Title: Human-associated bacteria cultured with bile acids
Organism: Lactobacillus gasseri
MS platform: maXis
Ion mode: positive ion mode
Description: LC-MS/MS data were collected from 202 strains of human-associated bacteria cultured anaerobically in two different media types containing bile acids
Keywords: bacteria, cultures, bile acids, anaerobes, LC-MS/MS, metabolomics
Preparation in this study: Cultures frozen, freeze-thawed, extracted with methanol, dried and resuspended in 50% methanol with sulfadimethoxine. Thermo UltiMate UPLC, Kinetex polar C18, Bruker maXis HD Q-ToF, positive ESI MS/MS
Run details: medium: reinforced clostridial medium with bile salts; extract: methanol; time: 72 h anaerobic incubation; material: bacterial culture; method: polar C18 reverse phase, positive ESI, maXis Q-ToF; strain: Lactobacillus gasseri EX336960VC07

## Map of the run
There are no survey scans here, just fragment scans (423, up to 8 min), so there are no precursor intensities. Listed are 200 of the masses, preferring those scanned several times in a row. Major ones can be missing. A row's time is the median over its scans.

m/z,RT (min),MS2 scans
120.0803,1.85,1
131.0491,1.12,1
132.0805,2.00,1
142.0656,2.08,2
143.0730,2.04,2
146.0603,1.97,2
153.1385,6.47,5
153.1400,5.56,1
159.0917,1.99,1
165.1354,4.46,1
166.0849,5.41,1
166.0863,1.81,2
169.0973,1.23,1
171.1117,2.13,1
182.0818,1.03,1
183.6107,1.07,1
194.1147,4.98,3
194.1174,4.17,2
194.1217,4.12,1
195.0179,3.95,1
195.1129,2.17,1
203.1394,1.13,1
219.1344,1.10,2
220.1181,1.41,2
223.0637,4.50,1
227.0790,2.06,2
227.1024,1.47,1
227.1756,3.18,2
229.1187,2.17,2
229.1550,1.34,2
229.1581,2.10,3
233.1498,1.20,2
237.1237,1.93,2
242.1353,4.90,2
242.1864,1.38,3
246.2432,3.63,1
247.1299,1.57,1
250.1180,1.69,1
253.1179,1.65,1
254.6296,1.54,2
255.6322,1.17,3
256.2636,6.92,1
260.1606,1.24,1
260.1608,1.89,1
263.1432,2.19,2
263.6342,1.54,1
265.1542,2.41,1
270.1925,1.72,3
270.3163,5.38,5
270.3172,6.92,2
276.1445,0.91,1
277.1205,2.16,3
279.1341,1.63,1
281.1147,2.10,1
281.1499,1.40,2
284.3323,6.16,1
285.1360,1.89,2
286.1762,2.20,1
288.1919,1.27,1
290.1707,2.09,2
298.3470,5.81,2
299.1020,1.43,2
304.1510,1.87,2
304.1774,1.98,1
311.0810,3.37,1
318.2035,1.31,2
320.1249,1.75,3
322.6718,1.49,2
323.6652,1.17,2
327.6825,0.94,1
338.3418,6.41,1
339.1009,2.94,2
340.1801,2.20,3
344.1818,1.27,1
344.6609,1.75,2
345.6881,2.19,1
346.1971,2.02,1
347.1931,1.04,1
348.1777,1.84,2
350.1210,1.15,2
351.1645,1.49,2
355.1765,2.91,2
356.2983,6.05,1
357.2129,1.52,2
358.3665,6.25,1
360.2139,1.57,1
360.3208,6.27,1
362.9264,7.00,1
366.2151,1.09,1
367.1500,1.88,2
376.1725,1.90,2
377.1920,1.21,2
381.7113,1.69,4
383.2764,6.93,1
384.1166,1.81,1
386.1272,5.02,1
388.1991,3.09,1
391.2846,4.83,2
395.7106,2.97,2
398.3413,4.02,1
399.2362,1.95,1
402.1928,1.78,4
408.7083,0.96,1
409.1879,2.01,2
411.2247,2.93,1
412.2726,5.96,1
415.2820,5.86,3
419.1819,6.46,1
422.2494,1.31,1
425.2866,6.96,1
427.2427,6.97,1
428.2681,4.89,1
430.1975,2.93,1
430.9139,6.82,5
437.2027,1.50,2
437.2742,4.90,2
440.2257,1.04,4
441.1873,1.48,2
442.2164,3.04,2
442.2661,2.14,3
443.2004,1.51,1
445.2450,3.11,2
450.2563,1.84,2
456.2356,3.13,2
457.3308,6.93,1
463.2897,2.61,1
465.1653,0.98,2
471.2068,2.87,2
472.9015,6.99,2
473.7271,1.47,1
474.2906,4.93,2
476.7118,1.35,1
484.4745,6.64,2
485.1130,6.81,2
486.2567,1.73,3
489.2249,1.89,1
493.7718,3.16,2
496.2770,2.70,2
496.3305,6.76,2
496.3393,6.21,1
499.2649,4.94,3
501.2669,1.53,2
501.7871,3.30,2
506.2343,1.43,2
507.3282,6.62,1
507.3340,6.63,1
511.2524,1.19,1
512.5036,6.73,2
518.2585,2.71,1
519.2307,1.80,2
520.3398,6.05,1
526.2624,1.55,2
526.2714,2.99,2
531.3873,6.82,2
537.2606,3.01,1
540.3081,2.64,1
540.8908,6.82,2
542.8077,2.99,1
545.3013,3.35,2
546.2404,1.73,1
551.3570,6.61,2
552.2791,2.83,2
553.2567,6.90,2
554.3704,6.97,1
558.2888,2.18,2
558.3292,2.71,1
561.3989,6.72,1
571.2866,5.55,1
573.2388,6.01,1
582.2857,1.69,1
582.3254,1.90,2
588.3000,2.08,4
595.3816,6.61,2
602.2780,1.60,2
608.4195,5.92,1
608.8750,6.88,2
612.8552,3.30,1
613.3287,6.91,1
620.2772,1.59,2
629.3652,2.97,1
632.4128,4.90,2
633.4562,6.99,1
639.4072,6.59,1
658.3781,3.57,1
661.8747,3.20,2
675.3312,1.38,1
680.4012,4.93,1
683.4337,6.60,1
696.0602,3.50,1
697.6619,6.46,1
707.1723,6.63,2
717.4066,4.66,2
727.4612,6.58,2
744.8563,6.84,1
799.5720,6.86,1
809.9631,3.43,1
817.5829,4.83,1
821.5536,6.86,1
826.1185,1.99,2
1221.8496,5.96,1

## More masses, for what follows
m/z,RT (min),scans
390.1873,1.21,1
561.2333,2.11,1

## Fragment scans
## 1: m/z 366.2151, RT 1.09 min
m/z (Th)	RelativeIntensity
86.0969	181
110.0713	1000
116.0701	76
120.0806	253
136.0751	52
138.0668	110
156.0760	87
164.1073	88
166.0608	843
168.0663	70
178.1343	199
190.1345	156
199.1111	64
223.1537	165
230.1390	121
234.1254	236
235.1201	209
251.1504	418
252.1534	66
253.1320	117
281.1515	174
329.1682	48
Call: Tentatively CCC(C)C(N)C(=O)NC(Cc1cnc[nH]1)C(=O)N1CCCC1C(=O)O or a related isomer (C17H27N5O4, [M+H]+). (p = 0.52).
Peak formulas, by exact mass: 251.1504: C12H19N4O2+; 234.1254: C14H18O3+•; 199.1111: C14H15O+; 190.1345: C11H16N3+; 178.1343: C10H16N3+; 166.0608: C7H8N3O2+; 164.1073: C10H14NO+; 156.0760: C6H10N3O2+; 138.0668: C6H8N3O+; 136.0751: C8H10NO+; 120.0806: C8H10N+; 116.0701: C5H10NO2+; 110.0713: C5H8N3+; 86.0969: C5H12N+

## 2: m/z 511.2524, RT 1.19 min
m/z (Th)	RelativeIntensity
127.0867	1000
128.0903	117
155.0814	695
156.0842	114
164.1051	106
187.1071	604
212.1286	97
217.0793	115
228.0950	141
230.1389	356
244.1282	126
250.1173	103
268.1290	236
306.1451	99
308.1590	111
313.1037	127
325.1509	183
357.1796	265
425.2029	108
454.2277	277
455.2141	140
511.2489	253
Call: Tentatively CC(NC(=O)C1CCCN1C(=O)CNC(=O)C1CC(O)CN1C(=O)C1CCCN1C(=O)CN)C(=O)O or a related isomer (C22H34N6O8, [M+H]+). (p = 0.68).
Peak formulas, by exact mass: 511.2489: C22H35N6O8+ precursor; 455.2141: C20H31N4O8+ (loss of C2H4N2); 454.2277: C20H32N5O7+ (loss of C2H3NO); 425.2029: C19H29N4O7+ (loss of C3H6N2O); 357.1796: C20H25N2O4+; 325.1509: C14H21N4O5+; 313.1037: C13H17N2O7+; 306.1451: C15H20N3O4+; 268.1290: C12H18N3O4+; 244.1282: C10H18N3O4+; 217.0793: C6H11N5O4+•; 212.1286: C11H18NO3+; 187.1071: C8H15N2O3+; 155.0814: C7H11N2O2+; 127.0867: C6H11N2O+

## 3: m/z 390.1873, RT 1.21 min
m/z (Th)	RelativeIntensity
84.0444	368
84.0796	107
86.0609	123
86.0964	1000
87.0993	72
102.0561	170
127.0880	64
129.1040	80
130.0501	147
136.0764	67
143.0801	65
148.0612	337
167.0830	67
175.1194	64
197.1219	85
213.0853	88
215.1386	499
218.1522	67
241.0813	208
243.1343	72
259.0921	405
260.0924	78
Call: Tentatively Leu-Glu-Glu, CC(C)CC(N)C(=O)NC(CCC(=O)O)C(=O)NC(CCC(=O)O)C(=O)O or a related isomer (C16H27N3O8, [M+H]+). (p = 0.52). Class: Polypeptides.
Peak formulas, by exact mass: 260.0924: C14H14NO4+; 259.0921: C10H15N2O6+; 243.1343: C11H19N2O4+; 241.0813: C10H13N2O5+; 215.1386: C10H19N2O3+; 148.0612: C5H10NO4+; 136.0764: C8H10NO+; 130.0501: C5H8NO3+; 86.0964: C5H12N+; 86.0609: C4H8NO+; 84.0444: C4H6NO+
Possible structures for C16H27N3O8 [M+H]+ (probability): Leu-Glu-Glu, CC(C)CC(N)C(=O)NC(CCC(=O)O)C(=O)NC(CCC(=O)O)C(=O)O 40%; Ile-Glu-Glu, CCC(C)C(N)C(=O)NC(CCC(=O)O)C(=O)NC(CCC(=O)O)C(=O)O 6%; not listed 54%

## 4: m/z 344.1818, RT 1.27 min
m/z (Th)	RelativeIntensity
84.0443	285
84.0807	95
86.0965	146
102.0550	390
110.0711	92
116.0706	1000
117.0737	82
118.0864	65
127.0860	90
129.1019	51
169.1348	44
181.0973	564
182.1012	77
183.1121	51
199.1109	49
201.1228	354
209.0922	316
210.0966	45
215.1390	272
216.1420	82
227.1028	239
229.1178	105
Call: Tentatively Glu-Val-Pro, CC(C)C(NC(=O)C(N)CCC(=O)O)C(=O)N1CCCC1C(=O)O or a related isomer (C15H25N3O6, [M+H]+). (p = 0.53). Class: Carboxylic acids and derivatives.
Peak formulas, by exact mass: 229.1178: C10H17N2O4+; 227.1028: C10H15N2O4+; 215.1390: C10H19N2O3+; 209.0922: C10H13N2O3+; 201.1228: C9H17N2O3+; 199.1109: C14H15O+; 183.1121: C9H15N2O2+; 181.0973: C9H13N2O2+; 129.1019: C6H13N2O+; 127.0860: C6H11N2O+; 118.0864: C5H12NO2+; 116.0706: C5H10NO2+; 110.0711: C5H8N3+; 102.0550: C4H8NO2+; 86.0965: C5H12N+; 84.0807: C5H10N+; 84.0443: C4H6NO+

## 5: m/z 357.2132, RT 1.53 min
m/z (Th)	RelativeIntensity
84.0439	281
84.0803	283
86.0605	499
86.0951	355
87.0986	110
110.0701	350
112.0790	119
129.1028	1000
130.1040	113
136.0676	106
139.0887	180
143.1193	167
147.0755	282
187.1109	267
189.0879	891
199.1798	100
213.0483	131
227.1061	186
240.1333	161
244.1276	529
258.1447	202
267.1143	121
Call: Tentatively Ile-Pro-Gln, CCC(C)C(N)C(=O)N1CCCC1C(=O)NC(CCC(N)=O)C(=O)O or a related isomer (C16H28N4O5, [M+H]+). This scan alone may not settle the call. (p = 0.52).
Peak formulas, by exact mass: 258.1447: C11H20N3O4+ (loss of C5H9NO); 240.1333: C11H18N3O3+; 199.1798: C11H23N2O+; 189.0879: C7H13N2O4+; 187.1109: C13H15O+; 147.0755: C5H11N2O3+; 129.1028: C6H13N2O+; 86.0605: C4H8NO+; 84.0803: C5H10N+; 84.0439: C4H6NO+
Possible structures for C16H28N4O5 [M+H]+ (probability): Ile-Pro-Gln, CCC(C)C(N)C(=O)N1CCCC1C(=O)NC(CCC(N)=O)C(=O)O 35%; Leu-Pro-Gln, CC(C)CC(N)C(=O)N1CCCC1C(=O)NC(CCC(N)=O)C(=O)O 18%; not listed 47%

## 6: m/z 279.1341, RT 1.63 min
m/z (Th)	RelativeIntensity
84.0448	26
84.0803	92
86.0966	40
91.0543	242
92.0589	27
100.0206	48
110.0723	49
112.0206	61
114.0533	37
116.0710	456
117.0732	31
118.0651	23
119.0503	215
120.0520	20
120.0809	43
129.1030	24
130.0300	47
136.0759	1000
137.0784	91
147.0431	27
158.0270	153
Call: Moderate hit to tyrosyl-proline, NC(Cc1ccc(O)cc1)C(=O)N1CCCC1C(=O)O; C14H18N2O4 as [M+H]+. The formula is firmer than the structure.
Peak formulas, by exact mass: 147.0431: C9H7O2+; 136.0759: C8H10NO+; 120.0809: C8H10N+; 116.0710: C5H10NO2+; 91.0543: C7H7+; 86.0966: C5H12N+; 84.0803: C5H10N+; 84.0448: C4H6NO+

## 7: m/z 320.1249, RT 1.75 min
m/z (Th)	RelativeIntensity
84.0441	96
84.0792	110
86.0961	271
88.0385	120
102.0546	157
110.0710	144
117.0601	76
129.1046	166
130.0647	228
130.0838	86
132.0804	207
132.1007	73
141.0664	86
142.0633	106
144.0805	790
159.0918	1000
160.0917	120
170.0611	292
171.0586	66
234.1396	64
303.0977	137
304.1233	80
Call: Likely Tryptophyl-Aspartate, NC(Cc1c[nH]c2ccccc12)C(=O)NC(CC(=O)O)C(=O)O or a close isomer (C15H17N3O5, [M+H]+). (p = 0.72).
Peak formulas, by exact mass: 303.0977: C15H15N2O5+ (loss of NH3); 159.0918: C10H11N2+; 144.0805: C10H10N+; 141.0664: C6H9N2O2+; 132.0804: C9H10N+; 130.0647: C9H8N+; 110.0710: C5H8N3+; 102.0546: C4H8NO2+; 88.0385: C3H6NO2+; 86.0961: C5H12N+; 84.0441: C4H6NO+

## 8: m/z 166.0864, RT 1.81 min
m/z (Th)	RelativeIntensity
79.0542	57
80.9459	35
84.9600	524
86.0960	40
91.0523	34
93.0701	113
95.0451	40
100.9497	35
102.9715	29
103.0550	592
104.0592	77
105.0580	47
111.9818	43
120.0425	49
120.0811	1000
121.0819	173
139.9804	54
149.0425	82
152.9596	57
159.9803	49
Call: Likely Phenylalanine, NC(Cc1ccccc1)C(=O)O (C9H11NO2, [M+H]+). (p = 0.87).
Peak formulas, by exact mass: 120.0811: C8H10N+ phenylalanine immonium; 103.0550: C8H7+ (loss of CH5NO2); 93.0701: C7H9+ (loss of C2H3NO2); 79.0542: C6H7+ (loss of C3H5NO2)
Possible structures for C9H11NO2 [M+H]+ (probability): Phenylalanine, NC(Cc1ccccc1)C(=O)O 87%; not listed 13%

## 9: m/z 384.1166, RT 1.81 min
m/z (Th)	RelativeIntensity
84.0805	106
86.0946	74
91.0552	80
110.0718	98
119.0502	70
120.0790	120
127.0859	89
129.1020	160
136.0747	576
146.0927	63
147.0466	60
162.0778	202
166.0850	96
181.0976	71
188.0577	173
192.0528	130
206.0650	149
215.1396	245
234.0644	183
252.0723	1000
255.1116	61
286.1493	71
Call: Likely S-N6-succinyladenosine, O=C(O)CC(Nc1ncnc2c1ncn2C1OC(CO)C(O)C1O)C(=O)O (C14H17N5O8, [M+H]+). (p = 0.79). Class: Purine nucleosides.
Peak formulas, by exact mass: 252.0723: C9H10N5O4+; 234.0644: C11H10N2O4+•; 206.0650: C7H12NO6+; 192.0528: C9H8N2O3+•; 181.0976: C9H13N2O2+; 162.0778: C7H8N5+; 146.0927: C5H12N3O2+; 136.0747: C6H8N4+•; 129.1020: C6H13N2O+; 127.0859: C6H11N2O+; 110.0718: C5H8N3+; 84.0805: C5H10N+
Possible structures for C14H17N5O8 [M+H]+ (probability): S-N6-succinyladenosine, O=C(O)CC(Nc1ncnc2c1ncn2C1OC(CO)C(O)C1O)C(=O)O 79%; not listed 21%

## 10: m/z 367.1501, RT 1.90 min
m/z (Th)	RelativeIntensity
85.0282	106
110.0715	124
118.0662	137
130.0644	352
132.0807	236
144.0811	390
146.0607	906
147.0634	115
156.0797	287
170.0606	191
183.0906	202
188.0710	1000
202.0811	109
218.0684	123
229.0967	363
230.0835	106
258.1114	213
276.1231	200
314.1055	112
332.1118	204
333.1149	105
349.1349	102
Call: Formula C17H22N2O7, ion [M+H]+. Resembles 1-beta-D-Glucopyranosyl-L-tryptophan (NC(Cc1cn(C2OC(CO)C(O)C(O)C2O)c2ccccc12)C(=O)O) but not peak for peak; possibly an isomer. Belongs to Nucleoside and nucleotide analogues.
Peak formulas, by exact mass: 332.1118: C17H18NO6+ (loss of H2O + NH3); 276.1231: C15H18NO4+ (loss of C2H5NO3); 258.1114: C15H16NO3+; 230.0835: C16H10N2+•; 229.0967: C13H13N2O2+; 218.0684: C11H10N2O3+•; 188.0710: C11H10NO2+; 183.0906: C12H11N2+; 170.0606: C11H8NO+; 146.0607: C9H8NO+; 144.0811: C10H10N+; 132.0807: C9H10N+; 130.0644: C9H8N+; 85.0282: C4H5O2+

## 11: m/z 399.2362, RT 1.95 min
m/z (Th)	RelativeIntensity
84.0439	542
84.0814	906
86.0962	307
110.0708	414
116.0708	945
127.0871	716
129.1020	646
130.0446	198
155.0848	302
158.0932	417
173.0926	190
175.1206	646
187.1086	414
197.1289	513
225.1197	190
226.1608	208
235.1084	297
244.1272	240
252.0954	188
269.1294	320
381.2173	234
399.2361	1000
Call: Tentatively Pyroglutamylisoleucylarginine, CCC(C)C(NC(=O)C1CCC(=O)N1)C(=O)NC(CCCN=C(N)N)C(=O)O or a related isomer (C17H30N6O5, [M+H]+). This scan alone may not settle the call. (p = 0.52).
Peak formulas, by exact mass: 399.2361: C17H31N6O5+ precursor; 252.0954: C9H12N6O3+•; 244.1272: C8H16N6O3+•; 235.1084: C12H15N2O3+; 225.1197: C6H17N4O5+; 197.1289: C10H17N2O2+; 187.1086: C8H15N2O3+; 173.0926: C7H13N2O3+; 158.0932: C6H12N3O2+; 155.0848: C12H11+; 129.1020: C6H13N2O+; 127.0871: C6H11N2O+; 116.0708: C5H10NO2+; 110.0708: C5H8N3+; 86.0962: C5H12N+; 84.0814: C5H10N+; 84.0439: C4H6NO+
Possible structures for C17H30N6O5 [M+H]+ (probability): Pyroglutamylisoleucylarginine, CCC(C)C(NC(=O)C1CCC(=O)N1)C(=O)NC(CCCN=C(N)N)C(=O)O 13%; CC(C)CC(NC(=O)C1CCC(=O)N1)C(=O)NC(CCCN=C(N)N)C(=O)O 8%; not listed 79%

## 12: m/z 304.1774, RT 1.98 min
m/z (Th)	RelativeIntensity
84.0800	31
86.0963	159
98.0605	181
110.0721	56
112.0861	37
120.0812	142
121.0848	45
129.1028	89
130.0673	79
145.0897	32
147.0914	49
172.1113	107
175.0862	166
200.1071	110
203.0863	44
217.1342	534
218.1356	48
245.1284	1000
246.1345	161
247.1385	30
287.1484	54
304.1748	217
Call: Likely N=C(N)NCCCC1NC(=O)C(Cc2ccccc2)NC1=O or a close isomer (C15H21N5O2, [M+H]+). (p = 0.72).
Peak formulas, by exact mass: 304.1748: C15H22N5O2+ precursor; 245.1284: C14H17N2O2+ (loss of CH5N3); 217.1342: C13H17N2O+ (loss of C2H5N3O); 200.1071: C13H14NO+; 175.0862: C10H11N2O+; 172.1113: C12H14N+; 147.0914: C9H11N2+; 129.1028: C6H13N2O+; 120.0812: C8H10N+; 110.0721: C5H8N3+; 98.0605: C5H8NO+; 86.0963: C5H12N+

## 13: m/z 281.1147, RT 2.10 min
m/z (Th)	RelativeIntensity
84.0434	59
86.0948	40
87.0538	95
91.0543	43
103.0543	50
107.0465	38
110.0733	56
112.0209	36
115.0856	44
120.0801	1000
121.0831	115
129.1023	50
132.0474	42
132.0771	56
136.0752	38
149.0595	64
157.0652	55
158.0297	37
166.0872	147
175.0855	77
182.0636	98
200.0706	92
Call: Tentatively Asp-Phe, NC(CC(=O)O)C(=O)NC(Cc1ccccc1)C(=O)O or a related isomer (C13H16N2O5, [M+H]+). (p = 0.56). Class: Carboxylic acids and derivatives.
Peak formulas, by exact mass: 200.0706: C12H10NO2+; 175.0855: C10H11N2O+; 166.0872: C9H12NO2+; 157.0652: C11H9O+; 149.0595: C9H9O2+; 129.1023: C6H13N2O+; 120.0801: C8H10N+; 115.0856: C5H11N2O+; 103.0543: C8H7+; 91.0543: C7H7+; 84.0434: C4H6NO+
Possible structures for C13H16N2O5 [M+H]+ (probability): Asp-Phe, NC(CC(=O)O)C(=O)NC(Cc1ccccc1)C(=O)O 36%; H-phe-asp-oh, NC(Cc1ccccc1)C(=O)NC(CC(=O)O)C(=O)O 6%; not listed 58%

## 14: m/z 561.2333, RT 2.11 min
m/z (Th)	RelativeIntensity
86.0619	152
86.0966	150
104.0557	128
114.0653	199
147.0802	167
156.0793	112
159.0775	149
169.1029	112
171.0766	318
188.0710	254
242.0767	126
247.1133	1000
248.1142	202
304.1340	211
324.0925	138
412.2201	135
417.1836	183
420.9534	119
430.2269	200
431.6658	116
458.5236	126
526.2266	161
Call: Likely phosphoramidon, CC(C)CC(NP(=O)(O)OC1OC(C)C(O)C(O)C1O)C(=O)NC(Cc1c[nH]c2ccccc12)C(=O)O or a close isomer (C23H34N3O10P, [M+NH4]+). This scan alone may not settle the call. (p = 0.72).
Peak formulas, by exact mass: 417.1836: C21H28N3O4P+•; 242.0767: C9H12N3O5+; 188.0710: C11H10NO2+; 171.0766: C7H11N2O3+; 156.0793: C4H15NO3P+; 114.0653: C4H8N3O+; 86.0966: C5H12N+
Possible structures for C23H34N3O10P [M+NH4]+ (probability): phosphoramidon, CC(C)CC(NP(=O)(O)OC1OC(C)C(O)C(O)C1O)C(=O)NC(Cc1c[nH]c2ccccc12)C(=O)O 40%; not listed 60%

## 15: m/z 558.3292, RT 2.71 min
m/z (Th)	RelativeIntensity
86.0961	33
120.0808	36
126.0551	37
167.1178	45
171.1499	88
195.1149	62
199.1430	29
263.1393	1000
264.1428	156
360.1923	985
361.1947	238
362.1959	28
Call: Likely CC(C)C(N)C(=O)NC(C(=O)N1CCCC1C(=O)N1CCCC1C(=O)NC(Cc1ccccc1)C(=O)O)C(C)C or a close isomer (C29H43N5O6, [M+H]+). (p = 0.78). Class: Polypeptides.
Peak formulas, by exact mass: 360.1923: C19H26N3O4+; 263.1393: C14H19N2O3+; 171.1499: C9H19N2O+; 167.1178: C9H15N2O+

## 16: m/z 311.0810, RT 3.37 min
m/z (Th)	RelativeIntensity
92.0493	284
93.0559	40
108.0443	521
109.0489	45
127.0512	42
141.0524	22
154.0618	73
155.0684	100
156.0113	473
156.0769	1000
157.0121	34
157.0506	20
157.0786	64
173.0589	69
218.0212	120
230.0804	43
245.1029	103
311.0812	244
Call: Likely Sulfadimethoxine, COc1cc(NS(=O)(=O)c2ccc(N)cc2)nc(OC)n1 (C12H14N4O4S, [M+H]+). (p = 0.79).
Peak formulas, by exact mass: 311.0812: C12H15N4O4S+ precursor; 245.1029: C12H13N4O2+ (loss of H2O2S); 156.0769: C6H10N3O2+; 156.0113: C6H6NO2S+; 155.0684: C6H9N3O2+•; 154.0618: C6H8N3O2+; 108.0443: C6H6NO+; 92.0493: C6H6N+
Possible structures for C12H14N4O4S [M+H]+ (probability): Sulfadimethoxine, COc1cc(NS(=O)(=O)c2ccc(N)cc2)nc(OC)n1 79%; sulphamoprine, COc1cc(OC)nc(NS(=O)(=O)c2ccc(N)cc2)n1 9%; Sulfadoxine, COc1ncnc(NS(=O)(=O)c2ccc(N)cc2)c1OC 5%; not listed 7%

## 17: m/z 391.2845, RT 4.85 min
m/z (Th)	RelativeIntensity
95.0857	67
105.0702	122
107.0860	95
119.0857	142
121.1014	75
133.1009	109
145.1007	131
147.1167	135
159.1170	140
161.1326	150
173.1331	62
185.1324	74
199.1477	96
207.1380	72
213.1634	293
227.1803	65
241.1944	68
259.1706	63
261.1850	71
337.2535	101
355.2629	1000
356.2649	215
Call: Level 2: cholic acid | C24H40O5 | [M+H-H2O]+ | CC(CCC(=O)O)C1CCC2C3C(O)CC4CC(O)CCC4(C)C3CC(O)C12C Could also be CC(CCC(=O)O)C1CCC2(O)C3C(O)CC4CC(O)CCC4(C)C3CCC12C. (Lipids and lipid-like molecules > Steroids and steroid derivatives).
Peak formulas, by exact mass: 355.2629: C24H35O2+ (loss of 2 H2O); 337.2535: C24H33O+ (loss of 3 H2O); 261.1850: C17H25O2+; 259.1706: C17H23O2+; 241.1944: C18H25+; 227.1803: C17H23+; 213.1634: C16H21+; 207.1380: C13H19O2+; 199.1477: C15H19+; 185.1324: C14H17+; 173.1331: C13H17+; 161.1326: C12H17+; 159.1170: C12H15+; 147.1167: C11H15+; 145.1007: C11H13+; 133.1009: C10H13+; 121.1014: C9H13+; 119.0857: C9H11+; 107.0860: C8H11+; 105.0702: C8H9+; 95.0857: C7H11+

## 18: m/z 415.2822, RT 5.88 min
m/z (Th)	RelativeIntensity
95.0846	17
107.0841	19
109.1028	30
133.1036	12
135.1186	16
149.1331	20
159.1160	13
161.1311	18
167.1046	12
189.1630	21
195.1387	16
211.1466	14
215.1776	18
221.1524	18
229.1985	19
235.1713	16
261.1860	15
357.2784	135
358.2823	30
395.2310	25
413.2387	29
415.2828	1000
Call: C24H40O4, [M+Na]+: Deoxycholic acid or an isomer (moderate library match). CC(CCC(=O)O)C1CCC2C3CCC4CC(O)CCC4(C)C3CC(O)C12C Ambiguous: CC(CCC(=O)O)C1CCC2C3CCC4C(O)C(O)CCC4(C)C3CCC12C fits too.
Peak formulas, by exact mass: 415.2828: C24H40NaO4+ precursor; 261.1860: C17H25O2+; 195.1387: C12H19O2+; 189.1630: C14H21+; 167.1046: C8H16NaO2+; 159.1160: C12H15+; 149.1331: C11H17+; 95.0846: C7H11+

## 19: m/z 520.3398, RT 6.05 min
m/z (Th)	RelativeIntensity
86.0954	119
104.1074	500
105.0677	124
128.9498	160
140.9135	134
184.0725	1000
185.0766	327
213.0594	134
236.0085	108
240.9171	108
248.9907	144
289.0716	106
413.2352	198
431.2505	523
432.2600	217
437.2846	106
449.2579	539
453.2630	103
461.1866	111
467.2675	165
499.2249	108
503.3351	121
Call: LPC 18:2, C26H50NO7P, [M+H]+; lysophosphatidylcholine by its class-specific fragments.
Peak formulas, by exact mass: 236.0085: C7H9O7P+•; 184.0725: C5H15NO4P+; 104.1074: C5H14NO+

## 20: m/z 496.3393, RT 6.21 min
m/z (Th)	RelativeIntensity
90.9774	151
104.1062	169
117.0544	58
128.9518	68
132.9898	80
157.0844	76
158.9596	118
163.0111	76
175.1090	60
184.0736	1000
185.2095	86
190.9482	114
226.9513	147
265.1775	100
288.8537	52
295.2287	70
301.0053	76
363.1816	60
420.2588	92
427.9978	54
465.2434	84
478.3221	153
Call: lysophosphatidylcholine; LPC 16:0; C24H50NO7P; [M+H]+.
Peak formulas, by exact mass: 184.0736: C5H15NO4P+; 117.0544: C5H9O3+; 104.1062: C5H14NO+

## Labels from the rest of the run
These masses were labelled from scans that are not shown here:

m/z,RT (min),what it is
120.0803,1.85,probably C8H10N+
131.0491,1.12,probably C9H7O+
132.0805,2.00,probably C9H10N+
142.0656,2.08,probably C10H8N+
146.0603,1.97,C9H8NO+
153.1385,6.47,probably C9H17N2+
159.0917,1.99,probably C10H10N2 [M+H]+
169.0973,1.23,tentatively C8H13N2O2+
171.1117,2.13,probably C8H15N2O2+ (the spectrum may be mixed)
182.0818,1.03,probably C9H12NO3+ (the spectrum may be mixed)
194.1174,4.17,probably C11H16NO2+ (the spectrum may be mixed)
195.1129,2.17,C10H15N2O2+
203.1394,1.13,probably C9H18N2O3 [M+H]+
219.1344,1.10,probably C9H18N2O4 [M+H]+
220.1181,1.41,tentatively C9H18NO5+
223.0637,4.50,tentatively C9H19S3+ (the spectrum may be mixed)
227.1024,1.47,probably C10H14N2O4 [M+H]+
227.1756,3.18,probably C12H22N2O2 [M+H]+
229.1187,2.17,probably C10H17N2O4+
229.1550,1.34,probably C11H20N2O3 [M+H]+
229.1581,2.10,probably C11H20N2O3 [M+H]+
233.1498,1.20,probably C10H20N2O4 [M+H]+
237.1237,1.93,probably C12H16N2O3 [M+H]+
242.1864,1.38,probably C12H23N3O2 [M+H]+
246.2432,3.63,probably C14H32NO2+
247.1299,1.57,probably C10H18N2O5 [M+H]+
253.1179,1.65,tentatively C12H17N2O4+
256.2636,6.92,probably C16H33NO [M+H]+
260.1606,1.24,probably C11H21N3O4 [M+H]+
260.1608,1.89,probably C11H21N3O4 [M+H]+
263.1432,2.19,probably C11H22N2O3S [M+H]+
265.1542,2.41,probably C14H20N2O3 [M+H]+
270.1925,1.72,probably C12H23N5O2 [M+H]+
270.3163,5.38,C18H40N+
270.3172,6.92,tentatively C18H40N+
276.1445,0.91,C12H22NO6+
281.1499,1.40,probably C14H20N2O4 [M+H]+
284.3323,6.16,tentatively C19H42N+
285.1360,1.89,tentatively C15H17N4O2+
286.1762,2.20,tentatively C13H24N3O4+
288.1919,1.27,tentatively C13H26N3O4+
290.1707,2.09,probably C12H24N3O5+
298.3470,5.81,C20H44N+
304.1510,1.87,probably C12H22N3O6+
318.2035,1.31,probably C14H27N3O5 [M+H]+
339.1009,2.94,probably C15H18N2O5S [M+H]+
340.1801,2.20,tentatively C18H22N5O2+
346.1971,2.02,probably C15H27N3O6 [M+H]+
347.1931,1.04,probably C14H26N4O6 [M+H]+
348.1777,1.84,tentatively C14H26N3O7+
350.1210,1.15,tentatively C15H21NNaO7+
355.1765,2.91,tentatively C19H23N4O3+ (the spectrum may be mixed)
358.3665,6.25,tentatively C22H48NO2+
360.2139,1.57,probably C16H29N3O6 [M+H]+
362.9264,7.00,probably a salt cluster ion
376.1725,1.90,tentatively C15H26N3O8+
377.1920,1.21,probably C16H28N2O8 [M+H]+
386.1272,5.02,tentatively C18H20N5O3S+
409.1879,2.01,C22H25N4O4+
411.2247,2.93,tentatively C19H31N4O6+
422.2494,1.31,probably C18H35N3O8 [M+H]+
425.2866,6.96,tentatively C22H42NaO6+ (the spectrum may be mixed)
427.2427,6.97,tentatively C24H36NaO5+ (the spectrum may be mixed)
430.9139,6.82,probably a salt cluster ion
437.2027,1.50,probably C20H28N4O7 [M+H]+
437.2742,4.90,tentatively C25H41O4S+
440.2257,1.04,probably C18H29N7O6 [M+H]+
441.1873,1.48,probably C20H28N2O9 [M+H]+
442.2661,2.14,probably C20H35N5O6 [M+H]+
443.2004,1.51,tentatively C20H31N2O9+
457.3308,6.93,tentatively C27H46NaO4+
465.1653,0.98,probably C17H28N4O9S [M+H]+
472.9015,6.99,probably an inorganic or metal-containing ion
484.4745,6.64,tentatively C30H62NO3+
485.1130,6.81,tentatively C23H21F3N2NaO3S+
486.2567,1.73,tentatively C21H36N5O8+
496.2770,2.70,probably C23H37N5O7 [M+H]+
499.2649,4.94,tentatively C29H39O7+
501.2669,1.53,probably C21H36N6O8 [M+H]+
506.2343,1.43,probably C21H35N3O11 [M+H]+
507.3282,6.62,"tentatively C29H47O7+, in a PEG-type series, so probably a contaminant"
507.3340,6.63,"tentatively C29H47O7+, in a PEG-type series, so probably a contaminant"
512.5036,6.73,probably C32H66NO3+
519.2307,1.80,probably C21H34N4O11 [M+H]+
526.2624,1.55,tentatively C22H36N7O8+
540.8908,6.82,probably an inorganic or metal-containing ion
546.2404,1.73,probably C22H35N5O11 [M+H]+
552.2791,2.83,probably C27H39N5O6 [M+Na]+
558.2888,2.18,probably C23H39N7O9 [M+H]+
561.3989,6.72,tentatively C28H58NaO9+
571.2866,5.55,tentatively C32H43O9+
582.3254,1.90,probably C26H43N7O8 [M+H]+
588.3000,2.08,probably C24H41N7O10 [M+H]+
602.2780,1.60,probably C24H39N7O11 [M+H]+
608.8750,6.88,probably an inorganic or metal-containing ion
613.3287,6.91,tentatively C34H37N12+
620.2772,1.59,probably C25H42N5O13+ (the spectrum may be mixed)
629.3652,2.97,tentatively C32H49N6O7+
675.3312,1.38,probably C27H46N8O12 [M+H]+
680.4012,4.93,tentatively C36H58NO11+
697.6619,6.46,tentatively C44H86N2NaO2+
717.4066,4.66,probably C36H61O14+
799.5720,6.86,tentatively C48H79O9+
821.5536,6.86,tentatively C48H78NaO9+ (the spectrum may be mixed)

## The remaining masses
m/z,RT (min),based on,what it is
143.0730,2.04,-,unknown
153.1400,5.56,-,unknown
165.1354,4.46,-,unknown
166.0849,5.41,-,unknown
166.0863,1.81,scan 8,"likely Phenylalanine, C9H11NO2 [M+H]+"
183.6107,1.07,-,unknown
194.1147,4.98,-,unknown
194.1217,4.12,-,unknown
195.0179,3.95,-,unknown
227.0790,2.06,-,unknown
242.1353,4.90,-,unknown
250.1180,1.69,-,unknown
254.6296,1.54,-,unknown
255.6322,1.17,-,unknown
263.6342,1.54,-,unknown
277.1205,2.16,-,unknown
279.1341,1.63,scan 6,"tentatively tyrosyl-proline or an isomer, C14H18N2O4 [M+H]+"
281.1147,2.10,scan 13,"tentatively Asp-Phe or an isomer, C13H16N2O5 [M+H]+"
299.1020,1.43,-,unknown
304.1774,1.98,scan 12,"likely N=C(N)NCCCC1NC(=O)C(Cc2ccccc2)NC1=O or an isomer, C15H21N5O2 [M+H]+"
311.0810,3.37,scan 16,"likely Sulfadimethoxine, C12H14N4O4S [M+H]+, often an added standard"
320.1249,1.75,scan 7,"likely Tryptophyl-Aspartate or an isomer, C15H17N3O5 [M+H]+"
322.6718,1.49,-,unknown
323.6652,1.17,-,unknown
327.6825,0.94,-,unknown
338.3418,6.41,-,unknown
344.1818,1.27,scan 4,"tentatively Glu-Val-Pro or an isomer, C15H25N3O6 [M+H]+"
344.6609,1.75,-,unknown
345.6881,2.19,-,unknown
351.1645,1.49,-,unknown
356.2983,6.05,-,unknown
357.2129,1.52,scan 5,"tentatively Ile-Pro-Gln or an isomer, C16H28N4O5 [M+H]+"
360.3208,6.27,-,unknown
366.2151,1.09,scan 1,"tentatively CCC(C)C(N)C(=O)NC(Cc1cnc[nH]1)C(=O)N1CCCC1C(=O)O or an isomer, C17H27N5O4 [M+H]+"
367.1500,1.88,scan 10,"tentatively 1-beta-D-Glucopyranosyl-L-tryptophan or an isomer, C17H22N2O7 [M+H]+"
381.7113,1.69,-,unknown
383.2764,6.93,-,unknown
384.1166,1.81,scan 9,"likely S-N6-succinyladenosine, C14H17N5O8 [M+H]+"
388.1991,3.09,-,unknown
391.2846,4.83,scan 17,"putatively cholic acid or an isomer, C24H40O5 [M+H-H2O]+"
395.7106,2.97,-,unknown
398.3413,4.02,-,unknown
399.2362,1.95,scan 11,"tentatively Pyroglutamylisoleucylarginine or an isomer, C17H30N6O5 [M+H]+"
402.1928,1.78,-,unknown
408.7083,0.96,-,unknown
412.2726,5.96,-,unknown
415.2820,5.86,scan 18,"tentatively Deoxycholic acid or an isomer, C24H40O4 [M+Na]+"
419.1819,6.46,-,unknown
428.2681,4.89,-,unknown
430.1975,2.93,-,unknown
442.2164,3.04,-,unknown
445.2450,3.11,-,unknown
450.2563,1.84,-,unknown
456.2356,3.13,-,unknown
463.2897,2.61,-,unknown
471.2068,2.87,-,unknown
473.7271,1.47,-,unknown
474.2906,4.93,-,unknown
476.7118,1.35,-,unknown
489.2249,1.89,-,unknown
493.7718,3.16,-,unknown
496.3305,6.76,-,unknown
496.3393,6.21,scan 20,"LPC 16:0, C24H50NO7P [M+H]+"
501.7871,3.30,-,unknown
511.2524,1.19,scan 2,"tentatively CC(NC(=O)C1CCCN1C(=O)CNC(=O)C1CC(O)CN1C(=O)C1CCCN1C(=O)CN)C(=O)O or an isomer, C22H34N6O8 [M+H]+"
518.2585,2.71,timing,probably [M+Na]+ of the molecule that gives 496.2770 (C23H37N5O7)
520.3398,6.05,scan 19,"LPC 18:2, C26H50NO7P [M+H]+"
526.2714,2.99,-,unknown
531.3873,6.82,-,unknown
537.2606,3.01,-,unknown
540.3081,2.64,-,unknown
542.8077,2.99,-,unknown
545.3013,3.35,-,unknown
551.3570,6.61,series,"likely an ethoxylated polymer, one of a series 44.026 Da apart in neutral mass"
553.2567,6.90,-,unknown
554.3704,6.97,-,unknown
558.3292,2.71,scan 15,"likely CC(C)C(N)C(=O)NC(C(=O)N1CCCC1C(=O)N1CCCC1C(=O)NC(Cc1ccccc1)C(=O)O)C(C)C or an isomer, C29H43N5O6 [M+H]+"
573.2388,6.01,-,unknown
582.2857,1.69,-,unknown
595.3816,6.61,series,"likely an ethoxylated polymer, one of a series 44.026 Da apart in neutral mass"
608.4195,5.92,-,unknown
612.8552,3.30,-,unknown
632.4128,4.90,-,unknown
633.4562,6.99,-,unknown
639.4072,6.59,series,"likely an ethoxylated polymer, one of a series 44.026 Da apart in neutral mass"
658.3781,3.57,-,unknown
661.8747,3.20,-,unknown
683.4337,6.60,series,"likely an ethoxylated polymer, one of a series 44.026 Da apart in neutral mass"
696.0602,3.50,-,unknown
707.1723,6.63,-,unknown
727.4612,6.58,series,"likely an ethoxylated polymer, one of a series 44.026 Da apart in neutral mass"
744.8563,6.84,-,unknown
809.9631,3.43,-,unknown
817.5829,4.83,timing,probably [2M+H]+ of the molecule that gives 391.2846 (putatively cholic acid or an isomer)
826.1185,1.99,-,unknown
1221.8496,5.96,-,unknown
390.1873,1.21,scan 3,"tentatively Leu-Glu-Glu or an isomer, C16H27N3O8 [M+H]+"
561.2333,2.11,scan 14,"likely phosphoramidon or an isomer, C23H34N3O10P [M+NH4]+"

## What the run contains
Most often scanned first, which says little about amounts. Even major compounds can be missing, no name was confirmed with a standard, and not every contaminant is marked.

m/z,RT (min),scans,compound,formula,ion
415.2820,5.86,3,tentatively Deoxycholic acid or an isomer,C24H40O4,[M+Na]+
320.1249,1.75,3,likely Tryptophyl-Aspartate or an isomer,C15H17N3O5,[M+H]+
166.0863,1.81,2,likely Phenylalanine,C9H11NO2,[M+H]+
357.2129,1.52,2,tentatively Ile-Pro-Gln or an isomer,C16H28N4O5,[M+H]+
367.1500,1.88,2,tentatively 1-beta-D-Glucopyranosyl-L-tryptophan or an isomer,C17H22N2O7,[M+H]+
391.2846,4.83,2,putatively cholic acid or an isomer,C24H40O5,[M+H-H2O]+
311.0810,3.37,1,"likely Sulfadimethoxine, often an added standard",C12H14N4O4S,[M+H]+
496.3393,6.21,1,LPC 16:0,C24H50NO7P,[M+H]+
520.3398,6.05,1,LPC 18:2,C26H50NO7P,[M+H]+
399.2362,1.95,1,tentatively Pyroglutamylisoleucylarginine or an isomer,C17H30N6O5,[M+H]+
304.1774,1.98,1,likely N=C(N)NCCCC1NC(=O)C(Cc2ccccc2)NC1=O or an isomer,C15H21N5O2,[M+H]+
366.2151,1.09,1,tentatively CCC(C)C(N)C(=O)NC(Cc1cnc[nH]1)C(=O)N1CCCC1C(=O)O or an isomer,C17H27N5O4,[M+H]+
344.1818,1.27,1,tentatively Glu-Val-Pro or an isomer,C15H25N3O6,[M+H]+
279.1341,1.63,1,tentatively tyrosyl-proline or an isomer,C14H18N2O4,[M+H]+
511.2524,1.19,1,tentatively CC(NC(=O)C1CCCN1C(=O)CNC(=O)C1CC(O)CN1C(=O)C1CCCN1C(=O)CN)C(=O)O or an isomer,C22H34N6O8,[M+H]+
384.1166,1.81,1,likely S-N6-succinyladenosine,C14H17N5O8,[M+H]+
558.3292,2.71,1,likely CC(C)C(N)C(=O)NC(C(=O)N1CCCC1C(=O)N1CCCC1C(=O)NC(Cc1ccccc1)C(=O)O)C(C)C or an isomer,C29H43N5O6,[M+H]+
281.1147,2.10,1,tentatively Asp-Phe or an isomer,C13H16N2O5,[M+H]+
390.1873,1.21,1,tentatively Leu-Glu-Glu or an isomer,C16H27N3O8,[M+H]+
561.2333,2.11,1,likely phosphoramidon or an isomer,C23H34N3O10P,[M+NH4]+